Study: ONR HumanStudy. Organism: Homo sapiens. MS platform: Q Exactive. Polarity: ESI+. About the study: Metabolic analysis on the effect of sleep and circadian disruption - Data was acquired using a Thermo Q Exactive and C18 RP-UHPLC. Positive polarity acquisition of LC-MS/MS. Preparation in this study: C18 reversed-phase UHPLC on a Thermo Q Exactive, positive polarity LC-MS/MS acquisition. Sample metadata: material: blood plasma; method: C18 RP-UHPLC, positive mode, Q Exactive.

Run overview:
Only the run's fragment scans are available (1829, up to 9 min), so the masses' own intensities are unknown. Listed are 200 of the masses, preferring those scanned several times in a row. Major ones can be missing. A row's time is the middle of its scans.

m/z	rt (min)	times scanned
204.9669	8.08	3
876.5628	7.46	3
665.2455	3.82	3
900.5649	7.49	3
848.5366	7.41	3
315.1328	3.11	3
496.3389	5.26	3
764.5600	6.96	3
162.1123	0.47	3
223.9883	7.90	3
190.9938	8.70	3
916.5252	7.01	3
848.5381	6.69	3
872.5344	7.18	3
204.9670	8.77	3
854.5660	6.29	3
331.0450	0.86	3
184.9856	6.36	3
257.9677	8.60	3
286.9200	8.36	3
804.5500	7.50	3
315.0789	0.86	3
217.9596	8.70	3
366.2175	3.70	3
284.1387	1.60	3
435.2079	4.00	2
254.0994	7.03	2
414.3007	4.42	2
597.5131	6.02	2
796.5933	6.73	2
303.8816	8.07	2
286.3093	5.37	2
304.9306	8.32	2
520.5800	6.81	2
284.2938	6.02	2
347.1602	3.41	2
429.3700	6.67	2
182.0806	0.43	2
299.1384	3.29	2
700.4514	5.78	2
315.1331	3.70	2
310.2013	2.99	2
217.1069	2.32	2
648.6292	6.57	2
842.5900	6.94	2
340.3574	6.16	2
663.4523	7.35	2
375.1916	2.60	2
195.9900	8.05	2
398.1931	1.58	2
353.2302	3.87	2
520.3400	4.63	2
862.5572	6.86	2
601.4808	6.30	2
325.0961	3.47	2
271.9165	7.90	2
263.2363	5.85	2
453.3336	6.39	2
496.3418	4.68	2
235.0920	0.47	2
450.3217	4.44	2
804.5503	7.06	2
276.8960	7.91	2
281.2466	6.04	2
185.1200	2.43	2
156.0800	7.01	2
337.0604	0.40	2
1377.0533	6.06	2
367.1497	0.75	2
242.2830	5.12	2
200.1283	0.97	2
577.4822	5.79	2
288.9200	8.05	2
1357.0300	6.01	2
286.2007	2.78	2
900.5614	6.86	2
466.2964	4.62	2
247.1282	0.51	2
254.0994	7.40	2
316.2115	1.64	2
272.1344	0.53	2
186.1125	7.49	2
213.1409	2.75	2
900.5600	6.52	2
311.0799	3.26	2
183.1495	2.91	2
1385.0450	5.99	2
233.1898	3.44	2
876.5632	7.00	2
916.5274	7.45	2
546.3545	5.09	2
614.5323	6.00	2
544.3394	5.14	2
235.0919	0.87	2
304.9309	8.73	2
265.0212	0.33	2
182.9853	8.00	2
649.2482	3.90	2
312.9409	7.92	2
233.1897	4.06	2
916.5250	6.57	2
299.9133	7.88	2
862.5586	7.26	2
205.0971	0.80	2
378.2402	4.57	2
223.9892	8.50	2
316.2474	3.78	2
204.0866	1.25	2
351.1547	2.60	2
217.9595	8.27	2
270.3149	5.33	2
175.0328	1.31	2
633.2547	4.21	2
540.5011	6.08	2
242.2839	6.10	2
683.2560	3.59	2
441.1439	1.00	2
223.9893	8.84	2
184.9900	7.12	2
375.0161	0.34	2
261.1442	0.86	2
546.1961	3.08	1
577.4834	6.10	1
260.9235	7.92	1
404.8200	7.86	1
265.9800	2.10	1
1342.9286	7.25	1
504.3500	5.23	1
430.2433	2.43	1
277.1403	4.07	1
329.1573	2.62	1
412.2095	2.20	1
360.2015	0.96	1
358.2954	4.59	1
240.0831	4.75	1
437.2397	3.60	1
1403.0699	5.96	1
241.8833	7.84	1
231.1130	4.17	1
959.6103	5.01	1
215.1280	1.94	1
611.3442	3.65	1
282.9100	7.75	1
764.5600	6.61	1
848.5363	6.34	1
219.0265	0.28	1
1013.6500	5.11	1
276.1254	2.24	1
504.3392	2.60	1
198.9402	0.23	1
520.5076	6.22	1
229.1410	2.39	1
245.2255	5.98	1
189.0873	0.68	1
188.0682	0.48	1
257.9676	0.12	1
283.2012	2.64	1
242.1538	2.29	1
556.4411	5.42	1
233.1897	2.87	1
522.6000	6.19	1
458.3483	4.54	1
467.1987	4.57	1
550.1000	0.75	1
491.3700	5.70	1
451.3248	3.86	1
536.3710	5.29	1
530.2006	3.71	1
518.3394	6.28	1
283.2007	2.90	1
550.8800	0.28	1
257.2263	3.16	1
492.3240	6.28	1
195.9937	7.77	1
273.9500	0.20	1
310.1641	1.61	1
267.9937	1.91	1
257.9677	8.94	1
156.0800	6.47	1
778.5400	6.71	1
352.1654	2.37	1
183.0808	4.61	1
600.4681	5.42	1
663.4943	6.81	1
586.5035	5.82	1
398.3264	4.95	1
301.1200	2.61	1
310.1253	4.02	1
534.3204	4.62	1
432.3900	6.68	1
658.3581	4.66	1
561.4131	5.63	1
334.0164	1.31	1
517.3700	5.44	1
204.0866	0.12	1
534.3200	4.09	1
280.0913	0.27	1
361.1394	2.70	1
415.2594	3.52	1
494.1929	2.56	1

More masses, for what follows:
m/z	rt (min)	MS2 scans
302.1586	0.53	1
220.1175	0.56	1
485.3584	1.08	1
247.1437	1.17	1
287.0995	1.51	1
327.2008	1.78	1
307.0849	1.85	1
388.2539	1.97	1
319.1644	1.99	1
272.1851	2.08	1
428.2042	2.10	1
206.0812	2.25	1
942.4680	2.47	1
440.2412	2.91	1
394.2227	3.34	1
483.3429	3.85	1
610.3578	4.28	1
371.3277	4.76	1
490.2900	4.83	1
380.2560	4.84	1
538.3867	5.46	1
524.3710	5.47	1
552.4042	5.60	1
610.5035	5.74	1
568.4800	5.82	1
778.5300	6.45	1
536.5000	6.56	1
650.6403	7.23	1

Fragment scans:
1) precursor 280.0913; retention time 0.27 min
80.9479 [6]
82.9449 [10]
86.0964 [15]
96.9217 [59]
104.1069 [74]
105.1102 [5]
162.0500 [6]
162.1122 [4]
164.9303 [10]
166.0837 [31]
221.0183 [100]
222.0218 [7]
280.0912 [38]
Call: Likely Glycero-3-phosphocholine, C[N+](C)(C)CCOP(=O)([O-])OCC(O)CO (C8H20NO6P, [M+Na]+). This scan alone may not settle the call.
Fragment ions:
  280.0912 precursor
  221.0183 C5H11NaO6P+ from *CCOP(=O)([O-])OCC(O)CO
  162.1122 C7H16NO3+ (loss of CH4NaO3P)
  104.1069 C5H14NO+ choline
  86.0964 C5H12N+ (loss of C3H8NaO6P)
Chance of each structure for C8H20NO6P [M+Na]+:
  Glycero-3-phosphocholine, C[N+](C)(C)CCOP(=O)([O-])OCC(O)CO: 0.80
  beta-glycerylphosphocholine, C[N+](C)(C)CCOP(=O)([O-])OC(CO)CO: 0.06
  something else: 0.14

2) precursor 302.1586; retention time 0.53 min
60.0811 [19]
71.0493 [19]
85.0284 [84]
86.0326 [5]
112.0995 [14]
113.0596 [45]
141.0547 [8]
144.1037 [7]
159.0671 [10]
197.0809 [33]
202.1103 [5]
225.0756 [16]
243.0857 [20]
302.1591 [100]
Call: acylcarnitine; CAR 7:2;O2; C14H23NO6; [M+H]+. The places of the oxygens and of any double bond are not determined.
Fragment ions:
  302.1591 precursor
  243.0857 C11H15O6+ (loss of C3H9N)
  225.0756 C11H13O5+
  197.0809 C10H13O4+ (loss of C4H11NO2)
  159.0671 C10H9NO+•
  141.0547 C7H9O3+ (loss of C7H15NO3)
  113.0596 C6H9O2+ (loss of C8H15NO4)
  85.0284 C4H5O2+
  71.0493 C4H7O+
  60.0811 C3H10N+

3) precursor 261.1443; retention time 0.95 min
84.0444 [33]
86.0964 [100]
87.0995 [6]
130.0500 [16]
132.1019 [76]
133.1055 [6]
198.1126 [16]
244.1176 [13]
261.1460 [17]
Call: Putatively gamma-Glutamylleucine (C11H20N2O5, [M+H]+): CC(C)CC(NC(=O)CCC(N)C(=O)O)C(=O)O A positional isomer or stereoisomer could give the same spectrum.
Fragment ions:
  261.1460 precursor
  244.1176 C11H18NO5+ (loss of NH3)
  198.1126 C10H16NO3+ (loss of CH5NO2)
  132.1019 C6H14NO2+ (loss of C5H7NO3)
  130.0500 C5H8NO3+ (loss of C6H13NO2)
  86.0964 C5H12N+ (loss of C6H9NO5)
  84.0444 C4H6NO+ (loss of C7H15NO4)

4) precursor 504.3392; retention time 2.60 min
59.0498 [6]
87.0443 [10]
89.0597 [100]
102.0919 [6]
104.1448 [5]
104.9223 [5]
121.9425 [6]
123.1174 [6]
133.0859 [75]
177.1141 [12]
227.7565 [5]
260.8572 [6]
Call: [M+NH4]+ of C22H46O11; best candidate, uncertain: CCOCCOCCOCCOCCOCCOCCOCCOCCOCCOCCO. Class: Organooxygen compounds.
Fragment ions:
  177.1141 C11H15NO+•
  133.0859 C6H13O3+
  123.1174 C9H15+
  89.0597 C4H9O2+
  87.0443 C4H7O2+
  59.0498 C3H7O+
Chance of each structure for C22H46O11 [M+NH4]+:
  CCOCCOCCOCCOCCOCCOCCOCCOCCOCCOCCO: 0.61
  OCCOCCOCCOCCOCCCCOCCOCCOCCOCCOCCO: 0.03
  something else: 0.36

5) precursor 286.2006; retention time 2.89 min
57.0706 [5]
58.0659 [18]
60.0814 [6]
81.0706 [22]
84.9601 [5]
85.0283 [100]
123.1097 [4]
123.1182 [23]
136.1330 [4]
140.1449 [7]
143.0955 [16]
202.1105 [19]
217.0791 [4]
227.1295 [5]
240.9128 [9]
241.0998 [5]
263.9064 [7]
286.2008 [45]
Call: Fragments are those of a acylcarnitine. Mass fits CAR 8:1, C15H27NO4, as [M+H]+. The chain is known only by its carbons and double bonds.
Fragment ions:
  286.2008 precursor
  85.0283 C4H5O2+
  81.0706 C6H9+
  60.0814 C3H10N+
  58.0659 C3H8N+
  57.0706 C4H9+

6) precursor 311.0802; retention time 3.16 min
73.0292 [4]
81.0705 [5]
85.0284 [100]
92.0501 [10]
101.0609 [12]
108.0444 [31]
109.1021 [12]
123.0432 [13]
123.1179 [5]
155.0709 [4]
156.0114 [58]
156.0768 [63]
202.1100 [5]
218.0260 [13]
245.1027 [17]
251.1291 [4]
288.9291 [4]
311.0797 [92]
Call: [M+H]+ of C12H14N4O4S; best candidate, uncertain: Sulfadimethoxine, COc1cc(NS(=O)(=O)c2ccc(N)cc2)nc(OC)n1. Class: Benzene and substituted derivatives.
Fragment ions:
  311.0797 precursor
  245.1027 C12H13N4O2+ (loss of H2O2S)
  218.0260 C11H8NO2S+ (loss of CH7N3O2)
  156.0768 C6H10N3O2+ (loss of C6H5NO2S)
  156.0114 C6H6NO2S+ (loss of C6H9N3O2)
  155.0709 C8H11O3+ (loss of C4H4N4OS)
  123.0432 C7H7O2+ (loss of C5H8N4O2S)
  109.1021 C8H13+
  108.0444 C6H6NO+
  92.0501 C6H6N+
  85.0284 C4H5O2+
  81.0705 C6H9+
  73.0292 C3H5O2+
Chance of each structure for C12H14N4O4S [M+H]+:
  Sulfadimethoxine, COc1cc(NS(=O)(=O)c2ccc(N)cc2)nc(OC)n1: 0.70
  sulphamoprine, COc1cc(OC)nc(NS(=O)(=O)c2ccc(N)cc2)n1: 0.16
  Sulfadoxine, COc1ncnc(NS(=O)(=O)c2ccc(N)cc2)c1OC: 0.10
  something else: 0.04

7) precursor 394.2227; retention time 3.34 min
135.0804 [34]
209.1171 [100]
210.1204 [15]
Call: C21H28O6, seen as [M+NH4]+; assigned to Bisphenol A bis(2,3-dihydroxypropyl) ether, CC(C)(c1ccc(OCC(O)CO)cc1)c1ccc(OCC(O)CO)cc1.
Fragment ions:
  209.1171 C12H17O3+ from *C(C)(C)c1ccc(OCC(O)CO)cc1
  135.0804 C9H11O+
Chance of each structure for C21H28O6 [M+NH4]+:
  Bisphenol A bis(2,3-dihydroxypropyl) ether, CC(C)(c1ccc(OCC(O)CO)cc1)c1ccc(OCC(O)CO)cc1: 0.90
  something else: 0.10

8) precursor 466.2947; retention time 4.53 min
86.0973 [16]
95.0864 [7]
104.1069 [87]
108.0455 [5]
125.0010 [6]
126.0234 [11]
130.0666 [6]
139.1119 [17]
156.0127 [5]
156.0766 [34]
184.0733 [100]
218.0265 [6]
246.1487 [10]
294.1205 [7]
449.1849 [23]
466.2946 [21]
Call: Lipid: LPC 14:1 (C22H44NO7P, [M+H]+). Double-bond position and branching are not determined.
Fragment ions:
  466.2946 precursor
  246.1487 C15H20NO2+
  184.0733 C5H15NO4P+
  139.1119 C9H15O+
  104.1069 C5H14NO+
  95.0864 C7H11+
  86.0973 C5H12N+

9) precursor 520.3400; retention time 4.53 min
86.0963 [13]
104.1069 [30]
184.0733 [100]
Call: Level 3: LPC 18:2 | C26H50NO7P | [M+H]+.
Fragment ions:
  184.0733 C5H15NO4P+
  104.1069 C5H14NO+
  86.0963 C5H12N+

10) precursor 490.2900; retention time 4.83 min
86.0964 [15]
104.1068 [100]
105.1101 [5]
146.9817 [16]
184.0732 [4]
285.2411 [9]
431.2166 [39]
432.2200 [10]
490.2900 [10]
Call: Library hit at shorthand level: LPC 14:0 | C22H46NO7P | [M+Na]+.
Fragment ions:
  490.2900 precursor
  431.2166 C19H37NaO7P+ (loss of C3H9N)
  285.2411 C17H33O3+
  146.9817 C2H5NaO4P+
  104.1068 C5H14NO+
  86.0964 C5H12N+

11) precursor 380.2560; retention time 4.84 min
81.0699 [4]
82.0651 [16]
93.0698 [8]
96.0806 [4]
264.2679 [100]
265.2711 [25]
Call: Probably SPBP 18:1;O2, C18H38NO5P, as [M+H]+.

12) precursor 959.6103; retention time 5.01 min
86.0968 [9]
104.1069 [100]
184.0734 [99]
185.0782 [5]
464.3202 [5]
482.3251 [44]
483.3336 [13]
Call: Probably LPE 18:1, C23H46NO7P, as [2M+H]+. Another ion of the same compound would help confirm this.
Fragment ions:
  184.0734 C5H15NO4P+
  104.1069 C5H14NO+
  86.0968 C5H12N+

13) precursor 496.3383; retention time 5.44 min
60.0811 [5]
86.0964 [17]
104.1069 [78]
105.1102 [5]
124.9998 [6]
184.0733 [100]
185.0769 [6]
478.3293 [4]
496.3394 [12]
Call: LPC 16:0, C24H50NO7P, [M+H]+; lysophosphatidylcholine by its class-specific fragments. The spectrum gives chain length, not branching or attachment site.
Fragment ions:
  496.3394 precursor
  478.3293 C24H49NO6P+ (loss of H2O)
  184.0733 C5H15NO4P+
  124.9998 C2H6O4P+
  104.1069 C5H14NO+
  86.0964 C5H12N+
  60.0811 C3H10N+

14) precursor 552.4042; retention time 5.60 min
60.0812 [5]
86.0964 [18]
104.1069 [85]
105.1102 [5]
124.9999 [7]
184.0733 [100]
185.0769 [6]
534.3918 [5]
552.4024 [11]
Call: Lipid: LPC 20:0 (C28H58NO7P, [M+H]+).
Fragment ions:
  552.4024 precursor
  534.3918 C28H57NO6P+ (loss of H2O)
  184.0733 C5H15NO4P+
  124.9999 C2H6O4P+
  104.1069 C5H14NO+
  86.0964 C5H12N+
  60.0812 C3H10N+

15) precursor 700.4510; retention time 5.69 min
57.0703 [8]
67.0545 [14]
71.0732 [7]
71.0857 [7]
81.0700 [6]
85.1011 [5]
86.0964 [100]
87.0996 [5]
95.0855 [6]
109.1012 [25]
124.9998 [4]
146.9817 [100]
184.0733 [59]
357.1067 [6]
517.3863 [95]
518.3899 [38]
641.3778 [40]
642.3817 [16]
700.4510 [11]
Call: Probably PC 27:1;O, C35H68NO9P, as [M+Na]+.
Fragment ions:
  700.4510 precursor
  641.3778 C32H59NaO9P+ (loss of C3H9N)
  357.1067 C14H23NaO7P+
  146.9817 C2H5NaO4P+
  109.1012 C8H13+
  95.0855 C7H11+
  86.0964 C5H12N+
  85.1011 C6H13+
  81.0700 C6H9+
  71.0857 C5H11+
  67.0545 C5H7+
  57.0703 C4H9+

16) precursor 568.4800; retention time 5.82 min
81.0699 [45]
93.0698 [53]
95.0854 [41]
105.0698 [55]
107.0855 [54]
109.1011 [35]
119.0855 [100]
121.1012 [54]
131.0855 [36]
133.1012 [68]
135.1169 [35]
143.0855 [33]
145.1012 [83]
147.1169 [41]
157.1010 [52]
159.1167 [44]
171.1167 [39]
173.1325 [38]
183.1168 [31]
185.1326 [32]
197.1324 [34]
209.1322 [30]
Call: Tentatively CCCCCCCCCCCCCCCCOCCOCCOCCOCCOCCOCCOCCO or a related isomer (C30H62O8, [M+NH4]+). This scan alone may not settle the call.
Fragment ions:
  209.1322 C16H17+
  197.1324 C15H17+
  185.1326 C14H17+
  183.1168 C14H15+
  173.1325 C13H17+
  171.1167 C13H15+
  159.1167 C12H15+
  157.1010 C12H13+
  147.1169 C11H15+
  145.1012 C11H13+
  143.0855 C11H11+
  135.1169 C10H15+
  133.1012 C10H13+
  131.0855 C10H11+
  121.1012 C9H13+
  119.0855 C9H11+
  109.1011 C8H13+
  107.0855 C8H11+
  105.0698 C8H9+
  95.0854 C7H11+
  93.0698 C7H9+
  81.0699 C6H9+

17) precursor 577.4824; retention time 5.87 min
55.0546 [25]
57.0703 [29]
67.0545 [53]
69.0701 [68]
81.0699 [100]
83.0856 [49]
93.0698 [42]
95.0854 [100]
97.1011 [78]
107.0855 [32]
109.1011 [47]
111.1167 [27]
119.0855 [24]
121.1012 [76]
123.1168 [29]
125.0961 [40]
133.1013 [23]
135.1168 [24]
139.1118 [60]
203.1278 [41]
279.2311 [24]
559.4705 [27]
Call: Tentatively the lipid FA 36:3;O4 (C36H66O6, [M+H-H2O]+).
Fragment ions:
  559.4705 C36H63O4+ (loss of H2O)
  279.2311 C18H31O2+
  203.1278 C10H19O4+
  139.1118 C9H15O+
  135.1168 C10H15+
  133.1013 C10H13+
  125.0961 C8H13O+
  123.1168 C9H15+
  121.1012 C9H13+
  119.0855 C9H11+
  111.1167 C8H15+
  109.1011 C8H13+
  107.0855 C8H11+
  97.1011 C7H13+
  95.0854 C7H11+
  93.0698 C7H9+
  83.0856 C6H11+
  81.0699 C6H9+
  69.0701 C5H9+
  67.0545 C5H7+
  57.0703 C4H9+
  55.0546 C4H7+

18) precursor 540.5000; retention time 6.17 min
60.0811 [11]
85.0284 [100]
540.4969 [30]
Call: Lipid: CAR 26:0 (C33H65NO4, [M+H]+). Branching and the place of the chain on the backbone are not determined.
Fragment ions:
  540.4969 precursor
  85.0284 C4H5O2+
  60.0811 C3H10N+

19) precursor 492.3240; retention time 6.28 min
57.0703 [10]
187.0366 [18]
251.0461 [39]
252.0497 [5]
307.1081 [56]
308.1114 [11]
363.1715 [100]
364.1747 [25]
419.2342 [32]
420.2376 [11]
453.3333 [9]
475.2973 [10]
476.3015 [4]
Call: [M+NH4]+ of C28H43O4P; best candidate, uncertain: bis(2,4-ditert-butylphenyl) hydrogen phosphate, CC(C)(C)c1ccc(OP(=O)(O)Oc2ccc(C(C)(C)C)cc2C(C)(C)C)c(C(C)(C)C)c1.
Fragment ions:
  475.2973 C28H44O4P+ (loss of NH3)
  419.2342 C24H36O4P+ (loss of C4H11N)
  363.1715 C20H28O4P+ (loss of C8H19N)
  307.1081 C16H20O4P+ (loss of C12H27N)
  251.0461 C12H12O4P+
  57.0703 C4H9+
Chance of each structure for C28H43O4P [M+NH4]+:
  bis(2,4-ditert-butylphenyl) hydrogen phosphate, CC(C)(C)c1ccc(OP(=O)(O)Oc2ccc(C(C)(C)C)cc2C(C)(C)C)c(C(C)(C)C)c1: 0.64
  bis(2,6-ditert-butylphenyl) hydrogen phosphate, CC(C)(C)c1cccc(C(C)(C)C)c1OP(=O)(O)Oc1c(C(C)(C)C)cccc1C(C)(C)C: 0.04
  bis(3,5-ditert-butylphenyl) hydrogen phosphate, CC(C)(C)c1cc(OP(=O)(O)Oc2cc(C(C)(C)C)cc(C(C)(C)C)c2)cc(C(C)(C)C)c1: 0.03
  something else: 0.29

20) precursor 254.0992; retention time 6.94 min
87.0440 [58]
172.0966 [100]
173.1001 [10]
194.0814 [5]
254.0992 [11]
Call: [M+Na]+ of C10H17NO5; best candidate, uncertain: 2-[acetyl(2-acetyloxyethyl)amino]ethyl acetate, CC(=O)OCCN(CCOC(C)=O)C(C)=O.
Fragment ions:
  254.0992 precursor
  194.0814 C10H12NO3+
  172.0966 C8H14NO3+ (loss of C2H3NaO2)
  87.0440 C4H7O2+ (loss of C6H10NNaO3)
Chance of each structure for C10H17NO5 [M+Na]+:
  2-[acetyl(2-acetyloxyethyl)amino]ethyl acetate, CC(=O)OCCN(CCOC(C)=O)C(C)=O: 0.65
  something else: 0.35

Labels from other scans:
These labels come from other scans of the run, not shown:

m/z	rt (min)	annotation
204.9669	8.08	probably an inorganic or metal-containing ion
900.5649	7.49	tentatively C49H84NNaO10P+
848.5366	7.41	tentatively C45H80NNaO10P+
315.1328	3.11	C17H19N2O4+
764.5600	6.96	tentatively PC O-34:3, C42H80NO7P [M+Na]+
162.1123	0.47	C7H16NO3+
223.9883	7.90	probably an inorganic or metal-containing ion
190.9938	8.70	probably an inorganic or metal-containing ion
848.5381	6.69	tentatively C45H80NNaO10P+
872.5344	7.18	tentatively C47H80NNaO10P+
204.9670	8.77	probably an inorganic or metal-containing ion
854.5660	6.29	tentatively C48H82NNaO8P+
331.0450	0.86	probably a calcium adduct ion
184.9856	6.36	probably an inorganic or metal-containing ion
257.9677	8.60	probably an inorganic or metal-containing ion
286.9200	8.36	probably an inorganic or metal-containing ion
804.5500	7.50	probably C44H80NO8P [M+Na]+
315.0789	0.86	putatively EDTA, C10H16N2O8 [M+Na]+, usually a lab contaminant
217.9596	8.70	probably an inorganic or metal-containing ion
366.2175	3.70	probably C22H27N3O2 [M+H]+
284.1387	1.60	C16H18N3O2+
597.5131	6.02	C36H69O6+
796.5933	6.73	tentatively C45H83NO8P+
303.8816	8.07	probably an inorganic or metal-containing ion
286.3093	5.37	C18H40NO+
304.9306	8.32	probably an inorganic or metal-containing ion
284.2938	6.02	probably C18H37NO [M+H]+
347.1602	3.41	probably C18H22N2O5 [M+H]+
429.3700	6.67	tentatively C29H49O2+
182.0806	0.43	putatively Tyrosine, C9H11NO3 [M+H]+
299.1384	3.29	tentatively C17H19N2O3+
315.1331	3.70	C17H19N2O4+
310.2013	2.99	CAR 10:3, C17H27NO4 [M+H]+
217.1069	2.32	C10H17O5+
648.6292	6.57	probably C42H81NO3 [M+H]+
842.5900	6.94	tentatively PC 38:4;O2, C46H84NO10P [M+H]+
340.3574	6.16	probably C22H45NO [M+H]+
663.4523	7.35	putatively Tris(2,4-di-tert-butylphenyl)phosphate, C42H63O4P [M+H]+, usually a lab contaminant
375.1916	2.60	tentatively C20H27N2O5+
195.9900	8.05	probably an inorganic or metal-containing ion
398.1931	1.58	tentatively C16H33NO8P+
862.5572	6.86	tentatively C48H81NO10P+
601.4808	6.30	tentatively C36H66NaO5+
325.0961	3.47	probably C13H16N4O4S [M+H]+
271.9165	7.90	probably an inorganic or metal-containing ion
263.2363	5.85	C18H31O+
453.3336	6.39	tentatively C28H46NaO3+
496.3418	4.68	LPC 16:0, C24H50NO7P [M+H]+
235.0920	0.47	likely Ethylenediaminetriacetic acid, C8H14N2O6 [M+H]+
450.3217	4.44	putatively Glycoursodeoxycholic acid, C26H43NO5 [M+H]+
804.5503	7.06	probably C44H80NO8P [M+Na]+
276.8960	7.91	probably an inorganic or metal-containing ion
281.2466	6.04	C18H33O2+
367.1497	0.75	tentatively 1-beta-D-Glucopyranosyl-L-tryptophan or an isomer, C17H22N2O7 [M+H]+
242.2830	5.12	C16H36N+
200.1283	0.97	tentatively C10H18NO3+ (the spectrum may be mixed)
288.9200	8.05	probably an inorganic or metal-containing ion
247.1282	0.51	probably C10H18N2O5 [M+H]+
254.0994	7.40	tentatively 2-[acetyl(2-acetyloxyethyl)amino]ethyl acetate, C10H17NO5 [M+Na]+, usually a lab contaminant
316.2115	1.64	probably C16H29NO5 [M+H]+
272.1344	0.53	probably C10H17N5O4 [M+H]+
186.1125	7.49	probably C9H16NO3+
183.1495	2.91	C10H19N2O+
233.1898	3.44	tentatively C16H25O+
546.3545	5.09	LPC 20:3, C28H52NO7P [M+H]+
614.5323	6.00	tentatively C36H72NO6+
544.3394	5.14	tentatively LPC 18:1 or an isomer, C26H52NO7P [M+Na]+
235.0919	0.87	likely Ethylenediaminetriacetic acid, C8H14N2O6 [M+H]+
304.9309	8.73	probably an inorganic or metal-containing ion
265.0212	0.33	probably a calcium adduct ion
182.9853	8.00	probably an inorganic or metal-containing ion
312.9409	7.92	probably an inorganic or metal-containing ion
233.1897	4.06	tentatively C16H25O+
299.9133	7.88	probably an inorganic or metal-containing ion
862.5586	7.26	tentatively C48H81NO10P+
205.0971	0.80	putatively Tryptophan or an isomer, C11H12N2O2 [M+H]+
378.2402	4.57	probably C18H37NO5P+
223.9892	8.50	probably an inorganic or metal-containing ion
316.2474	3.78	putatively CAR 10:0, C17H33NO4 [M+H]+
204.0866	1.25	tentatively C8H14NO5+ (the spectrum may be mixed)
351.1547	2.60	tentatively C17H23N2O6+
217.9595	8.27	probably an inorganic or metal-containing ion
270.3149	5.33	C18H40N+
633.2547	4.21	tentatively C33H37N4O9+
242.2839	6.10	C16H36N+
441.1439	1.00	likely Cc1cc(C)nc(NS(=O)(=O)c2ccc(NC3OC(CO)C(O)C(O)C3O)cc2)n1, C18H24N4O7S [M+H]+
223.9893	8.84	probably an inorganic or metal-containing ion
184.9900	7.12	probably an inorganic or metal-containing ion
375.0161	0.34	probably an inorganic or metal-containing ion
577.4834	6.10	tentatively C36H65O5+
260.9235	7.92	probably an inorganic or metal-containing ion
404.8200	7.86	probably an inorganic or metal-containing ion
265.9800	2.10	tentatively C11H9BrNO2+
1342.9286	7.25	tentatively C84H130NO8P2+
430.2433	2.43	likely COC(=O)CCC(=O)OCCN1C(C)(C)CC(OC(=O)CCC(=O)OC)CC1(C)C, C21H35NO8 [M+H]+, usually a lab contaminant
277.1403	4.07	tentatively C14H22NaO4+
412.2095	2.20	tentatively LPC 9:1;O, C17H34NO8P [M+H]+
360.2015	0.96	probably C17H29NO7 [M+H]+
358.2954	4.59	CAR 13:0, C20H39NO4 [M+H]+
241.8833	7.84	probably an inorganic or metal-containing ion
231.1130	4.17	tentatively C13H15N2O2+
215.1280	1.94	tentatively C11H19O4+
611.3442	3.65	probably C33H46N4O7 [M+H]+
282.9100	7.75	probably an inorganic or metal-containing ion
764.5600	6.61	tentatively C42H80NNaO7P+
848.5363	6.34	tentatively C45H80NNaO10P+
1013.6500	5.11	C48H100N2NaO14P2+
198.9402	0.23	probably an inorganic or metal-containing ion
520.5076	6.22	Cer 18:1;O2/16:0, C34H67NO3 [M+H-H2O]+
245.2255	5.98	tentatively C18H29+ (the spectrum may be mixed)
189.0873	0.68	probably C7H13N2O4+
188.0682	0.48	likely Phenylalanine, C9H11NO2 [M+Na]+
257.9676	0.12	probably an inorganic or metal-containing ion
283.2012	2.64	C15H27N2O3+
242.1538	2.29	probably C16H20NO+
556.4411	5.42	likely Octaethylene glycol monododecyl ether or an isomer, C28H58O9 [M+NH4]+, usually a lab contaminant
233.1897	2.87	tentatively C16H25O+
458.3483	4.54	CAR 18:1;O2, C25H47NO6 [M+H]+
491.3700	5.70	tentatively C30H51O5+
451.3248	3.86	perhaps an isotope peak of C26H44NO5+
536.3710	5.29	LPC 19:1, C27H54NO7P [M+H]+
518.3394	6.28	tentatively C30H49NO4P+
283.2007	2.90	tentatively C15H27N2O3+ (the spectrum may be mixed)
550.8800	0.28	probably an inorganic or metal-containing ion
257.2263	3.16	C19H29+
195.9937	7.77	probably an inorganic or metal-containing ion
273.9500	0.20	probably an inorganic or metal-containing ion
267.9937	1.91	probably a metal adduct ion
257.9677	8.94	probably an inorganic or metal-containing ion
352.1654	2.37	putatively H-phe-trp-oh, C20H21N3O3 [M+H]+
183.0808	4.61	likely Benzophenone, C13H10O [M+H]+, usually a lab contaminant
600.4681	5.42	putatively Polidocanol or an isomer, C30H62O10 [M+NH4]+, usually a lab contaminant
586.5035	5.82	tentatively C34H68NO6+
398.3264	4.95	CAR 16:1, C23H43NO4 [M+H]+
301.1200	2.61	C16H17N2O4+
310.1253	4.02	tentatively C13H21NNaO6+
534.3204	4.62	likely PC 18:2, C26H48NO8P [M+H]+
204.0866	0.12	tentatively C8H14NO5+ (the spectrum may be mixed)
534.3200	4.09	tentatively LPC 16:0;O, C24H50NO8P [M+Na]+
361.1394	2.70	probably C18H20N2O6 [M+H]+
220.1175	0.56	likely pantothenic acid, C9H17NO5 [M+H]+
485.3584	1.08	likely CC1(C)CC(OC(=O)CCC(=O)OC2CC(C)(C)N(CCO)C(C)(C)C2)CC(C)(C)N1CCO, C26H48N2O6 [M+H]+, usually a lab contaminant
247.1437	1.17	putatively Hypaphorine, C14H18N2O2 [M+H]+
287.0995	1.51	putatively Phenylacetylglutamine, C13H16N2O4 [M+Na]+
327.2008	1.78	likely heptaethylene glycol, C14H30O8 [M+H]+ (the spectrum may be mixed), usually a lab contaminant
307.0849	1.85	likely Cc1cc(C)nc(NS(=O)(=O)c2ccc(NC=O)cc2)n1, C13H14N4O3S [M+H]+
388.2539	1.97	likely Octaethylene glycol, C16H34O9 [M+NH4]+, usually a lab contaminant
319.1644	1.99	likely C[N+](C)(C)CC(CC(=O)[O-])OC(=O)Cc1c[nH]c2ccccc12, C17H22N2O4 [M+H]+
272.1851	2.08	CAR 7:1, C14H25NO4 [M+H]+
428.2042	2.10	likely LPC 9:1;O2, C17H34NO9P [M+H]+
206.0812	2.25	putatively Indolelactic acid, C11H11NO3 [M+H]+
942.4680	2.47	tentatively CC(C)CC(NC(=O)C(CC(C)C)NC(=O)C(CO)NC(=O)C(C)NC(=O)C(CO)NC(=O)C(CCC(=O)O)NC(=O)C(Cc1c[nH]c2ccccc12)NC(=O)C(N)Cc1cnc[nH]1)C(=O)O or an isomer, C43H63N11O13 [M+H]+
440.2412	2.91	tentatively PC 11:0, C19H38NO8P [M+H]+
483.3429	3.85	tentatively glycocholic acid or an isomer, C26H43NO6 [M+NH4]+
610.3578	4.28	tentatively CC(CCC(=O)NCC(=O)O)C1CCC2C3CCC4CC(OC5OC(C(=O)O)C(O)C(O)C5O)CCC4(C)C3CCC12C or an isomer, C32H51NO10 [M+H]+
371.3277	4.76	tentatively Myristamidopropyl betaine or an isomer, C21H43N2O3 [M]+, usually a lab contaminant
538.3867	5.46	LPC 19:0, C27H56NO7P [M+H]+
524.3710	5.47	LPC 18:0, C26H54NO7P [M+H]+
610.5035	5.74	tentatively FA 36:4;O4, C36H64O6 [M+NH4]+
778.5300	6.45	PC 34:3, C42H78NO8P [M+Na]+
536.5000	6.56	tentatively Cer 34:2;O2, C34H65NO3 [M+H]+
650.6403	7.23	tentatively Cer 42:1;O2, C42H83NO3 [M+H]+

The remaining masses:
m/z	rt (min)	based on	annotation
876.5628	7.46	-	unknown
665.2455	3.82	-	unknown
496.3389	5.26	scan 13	LPC 16:0, C24H50NO7P [M+H]+
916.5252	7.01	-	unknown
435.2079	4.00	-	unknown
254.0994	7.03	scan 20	tentatively 2-[acetyl(2-acetyloxyethyl)amino]ethyl acetate, C10H17NO5 [M+Na]+, usually a lab contaminant
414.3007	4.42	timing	probably [M+H-2H2O]+ of the molecule that gives 450.3217 (putatively Glycoursodeoxycholic acid)
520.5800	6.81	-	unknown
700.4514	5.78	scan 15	likely PC 27:1;O, C35H68NO9P [M+Na]+
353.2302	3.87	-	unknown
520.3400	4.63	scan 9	LPC 18:2, C26H50NO7P [M+H]+
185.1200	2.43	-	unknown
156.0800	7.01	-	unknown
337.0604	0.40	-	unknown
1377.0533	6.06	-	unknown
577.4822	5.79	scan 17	tentatively FA 36:3;O4, C36H66O6 [M+H-H2O]+
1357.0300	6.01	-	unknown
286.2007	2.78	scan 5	CAR 8:1, C15H27NO4 [M+H]+
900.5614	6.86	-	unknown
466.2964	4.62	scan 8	LPC 14:1, C22H44NO7P [M+H]+
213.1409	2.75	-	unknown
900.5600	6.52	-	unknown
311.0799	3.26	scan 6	tentatively Sulfadimethoxine, C12H14N4O4S [M+H]+, often an added standard
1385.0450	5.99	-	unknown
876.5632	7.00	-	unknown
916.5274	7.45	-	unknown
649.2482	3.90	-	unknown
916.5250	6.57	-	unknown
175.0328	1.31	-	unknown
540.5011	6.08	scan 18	CAR 26:0, C33H65NO4 [M+H]+
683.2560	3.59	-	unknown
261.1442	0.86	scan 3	putatively gamma-Glutamylleucine or an isomer, C11H20N2O5 [M+H]+
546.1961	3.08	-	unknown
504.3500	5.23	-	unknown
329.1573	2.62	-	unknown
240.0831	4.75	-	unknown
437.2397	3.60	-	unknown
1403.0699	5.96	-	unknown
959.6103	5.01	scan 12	likely LPE 18:1, C23H46NO7P [2M+H]+
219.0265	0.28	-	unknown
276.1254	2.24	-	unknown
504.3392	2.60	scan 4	tentatively CCOCCOCCOCCOCCOCCOCCOCCOCCOCCOCCO, C22H46O11 [M+NH4]+, usually a lab contaminant
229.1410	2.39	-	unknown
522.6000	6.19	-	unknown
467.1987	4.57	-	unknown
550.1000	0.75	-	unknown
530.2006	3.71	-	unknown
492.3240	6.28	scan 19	tentatively bis(2,4-ditert-butylphenyl) hydrogen phosphate, C28H43O4P [M+NH4]+, usually a lab contaminant
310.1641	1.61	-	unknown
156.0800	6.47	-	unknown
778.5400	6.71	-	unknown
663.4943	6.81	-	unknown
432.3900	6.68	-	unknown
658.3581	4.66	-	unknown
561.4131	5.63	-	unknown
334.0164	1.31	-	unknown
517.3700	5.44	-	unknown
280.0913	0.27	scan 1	likely Glycero-3-phosphocholine, C8H20NO6P [M+Na]+
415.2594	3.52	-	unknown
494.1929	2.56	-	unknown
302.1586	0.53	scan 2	CAR 7:2;O2, C14H23NO6 [M+H]+
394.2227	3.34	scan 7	Bisphenol A bis(2,3-dihydroxypropyl) ether, C21H28O6 [M+NH4]+, usually a lab contaminant
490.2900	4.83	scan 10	putatively LPC 14:0, C22H46NO7P [M+Na]+
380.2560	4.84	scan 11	likely SPBP 18:1;O2, C18H38NO5P [M+H]+
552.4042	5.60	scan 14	LPC 20:0, C28H58NO7P [M+H]+
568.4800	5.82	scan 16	tentatively CCCCCCCCCCCCCCCCOCCOCCOCCOCCOCCOCCOCCO or an isomer, C30H62O8 [M+NH4]+, usually a lab contaminant

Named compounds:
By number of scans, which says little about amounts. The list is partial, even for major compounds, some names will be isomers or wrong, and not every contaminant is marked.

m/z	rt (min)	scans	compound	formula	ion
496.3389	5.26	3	LPC 16:0	C24H50NO7P	[M+H]+
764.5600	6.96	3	tentatively PC O-34:3	C42H80NO7P	[M+Na]+
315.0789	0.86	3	putatively EDTA, usually a lab contaminant	C10H16N2O8	[M+Na]+
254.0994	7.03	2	tentatively 2-[acetyl(2-acetyloxyethyl)amino]ethyl acetate, usually a lab contaminant	C10H17NO5	[M+Na]+
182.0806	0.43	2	putatively Tyrosine	C9H11NO3	[M+H]+
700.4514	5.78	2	likely PC 27:1;O	C35H68NO9P	[M+Na]+
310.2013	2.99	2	CAR 10:3	C17H27NO4	[M+H]+
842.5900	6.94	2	tentatively PC 38:4;O2	C46H84NO10P	[M+H]+
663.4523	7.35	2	putatively Tris(2,4-di-tert-butylphenyl)phosphate, usually a lab contaminant	C42H63O4P	[M+H]+
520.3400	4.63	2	LPC 18:2	C26H50NO7P	[M+H]+
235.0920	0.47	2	likely Ethylenediaminetriacetic acid	C8H14N2O6	[M+H]+
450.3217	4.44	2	putatively Glycoursodeoxycholic acid	C26H43NO5	[M+H]+
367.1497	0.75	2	tentatively 1-beta-D-Glucopyranosyl-L-tryptophan or an isomer	C17H22N2O7	[M+H]+
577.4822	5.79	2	tentatively FA 36:3;O4	C36H66O6	[M+H-H2O]+
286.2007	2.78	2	CAR 8:1	C15H27NO4	[M+H]+
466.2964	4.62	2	LPC 14:1	C22H44NO7P	[M+H]+
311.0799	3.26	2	tentatively Sulfadimethoxine, often an added standard	C12H14N4O4S	[M+H]+
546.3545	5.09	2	LPC 20:3	C28H52NO7P	[M+H]+
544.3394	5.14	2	tentatively LPC 18:1 or an isomer	C26H52NO7P	[M+Na]+
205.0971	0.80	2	putatively Tryptophan or an isomer	C11H12N2O2	[M+H]+
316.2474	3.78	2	putatively CAR 10:0	C17H33NO4	[M+H]+
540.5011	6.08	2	CAR 26:0	C33H65NO4	[M+H]+
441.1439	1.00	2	likely Cc1cc(C)nc(NS(=O)(=O)c2ccc(NC3OC(CO)C(O)C(O)C3O)cc2)n1	C18H24N4O7S	[M+H]+
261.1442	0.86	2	putatively gamma-Glutamylleucine or an isomer	C11H20N2O5	[M+H]+
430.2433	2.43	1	likely COC(=O)CCC(=O)OCCN1C(C)(C)CC(OC(=O)CCC(=O)OC)CC1(C)C, usually a lab contaminant	C21H35NO8	[M+H]+
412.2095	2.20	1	tentatively LPC 9:1;O	C17H34NO8P	[M+H]+
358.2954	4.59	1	CAR 13:0	C20H39NO4	[M+H]+
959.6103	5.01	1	likely LPE 18:1	C23H46NO7P	[2M+H]+
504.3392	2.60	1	tentatively CCOCCOCCOCCOCCOCCOCCOCCOCCOCCOCCO, usually a lab contaminant	C22H46O11	[M+NH4]+
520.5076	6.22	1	Cer 18:1;O2/16:0	C34H67NO3	[M+H-H2O]+
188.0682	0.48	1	likely Phenylalanine	C9H11NO2	[M+Na]+
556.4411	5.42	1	likely Octaethylene glycol monododecyl ether or an isomer, usually a lab contaminant	C28H58O9	[M+NH4]+
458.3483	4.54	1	CAR 18:1;O2	C25H47NO6	[M+H]+
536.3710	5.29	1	LPC 19:1	C27H54NO7P	[M+H]+
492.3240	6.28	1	tentatively bis(2,4-ditert-butylphenyl) hydrogen phosphate, usually a lab contaminant	C28H43O4P	[M+NH4]+
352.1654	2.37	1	putatively H-phe-trp-oh	C20H21N3O3	[M+H]+
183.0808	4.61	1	likely Benzophenone, usually a lab contaminant	C13H10O	[M+H]+
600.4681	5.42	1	putatively Polidocanol or an isomer, usually a lab contaminant	C30H62O10	[M+NH4]+
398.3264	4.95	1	CAR 16:1	C23H43NO4	[M+H]+
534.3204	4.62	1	likely PC 18:2	C26H48NO8P	[M+H]+
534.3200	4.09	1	tentatively LPC 16:0;O	C24H50NO8P	[M+Na]+
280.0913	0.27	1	likely Glycero-3-phosphocholine	C8H20NO6P	[M+Na]+
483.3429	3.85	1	tentatively glycocholic acid or an isomer	C26H43NO6	[M+NH4]+
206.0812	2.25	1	putatively Indolelactic acid	C11H11NO3	[M+H]+
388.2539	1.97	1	likely Octaethylene glycol, usually a lab contaminant	C16H34O9	[M+NH4]+
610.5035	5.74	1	tentatively FA 36:4;O4	C36H64O6	[M+NH4]+
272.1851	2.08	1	CAR 7:1	C14H25NO4	[M+H]+
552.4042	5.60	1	LPC 20:0	C28H58NO7P	[M+H]+
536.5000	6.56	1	tentatively Cer 34:2;O2	C34H65NO3	[M+H]+
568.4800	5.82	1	tentatively CCCCCCCCCCCCCCCCOCCOCCOCCOCCOCCOCCOCCO or an isomer, usually a lab contaminant	C30H62O8	[M+NH4]+
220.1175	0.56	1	likely pantothenic acid	C9H17NO5	[M+H]+
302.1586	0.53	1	CAR 7:2;O2	C14H23NO6	[M+H]+
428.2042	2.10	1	likely LPC 9:1;O2	C17H34NO9P	[M+H]+
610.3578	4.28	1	tentatively CC(CCC(=O)NCC(=O)O)C1CCC2C3CCC4CC(OC5OC(C(=O)O)C(O)C(O)C5O)CCC4(C)C3CCC12C or an isomer	C32H51NO10	[M+H]+
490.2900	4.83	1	putatively LPC 14:0	C22H46NO7P	[M+Na]+
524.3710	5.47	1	LPC 18:0	C26H54NO7P	[M+H]+
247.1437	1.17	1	putatively Hypaphorine	C14H18N2O2	[M+H]+
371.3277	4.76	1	tentatively Myristamidopropyl betaine or an isomer, usually a lab contaminant	C21H43N2O3	[M]+
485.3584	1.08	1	likely CC1(C)CC(OC(=O)CCC(=O)OC2CC(C)(C)N(CCO)C(C)(C)C2)CC(C)(C)N1CCO, usually a lab contaminant	C26H48N2O6	[M+H]+
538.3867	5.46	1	LPC 19:0	C27H56NO7P	[M+H]+
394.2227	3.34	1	Bisphenol A bis(2,3-dihydroxypropyl) ether, usually a lab contaminant	C21H28O6	[M+NH4]+
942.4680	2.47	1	tentatively CC(C)CC(NC(=O)C(CC(C)C)NC(=O)C(CO)NC(=O)C(C)NC(=O)C(CO)NC(=O)C(CCC(=O)O)NC(=O)C(Cc1c[nH]c2ccccc12)NC(=O)C(N)Cc1cnc[nH]1)C(=O)O or an isomer	C43H63N11O13	[M+H]+
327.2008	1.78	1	likely heptaethylene glycol (the spectrum may be mixed), usually a lab contaminant	C14H30O8	[M+H]+
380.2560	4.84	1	likely SPBP 18:1;O2	C18H38NO5P	[M+H]+
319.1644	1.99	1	likely C[N+](C)(C)CC(CC(=O)[O-])OC(=O)Cc1c[nH]c2ccccc12	C17H22N2O4	[M+H]+
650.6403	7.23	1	tentatively Cer 42:1;O2	C42H83NO3	[M+H]+
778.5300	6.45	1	PC 34:3	C42H78NO8P	[M+Na]+
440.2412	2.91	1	tentatively PC 11:0	C19H38NO8P	[M+H]+
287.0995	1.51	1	putatively Phenylacetylglutamine	C13H16N2O4	[M+Na]+
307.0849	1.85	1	likely Cc1cc(C)nc(NS(=O)(=O)c2ccc(NC=O)cc2)n1	C13H14N4O3S	[M+H]+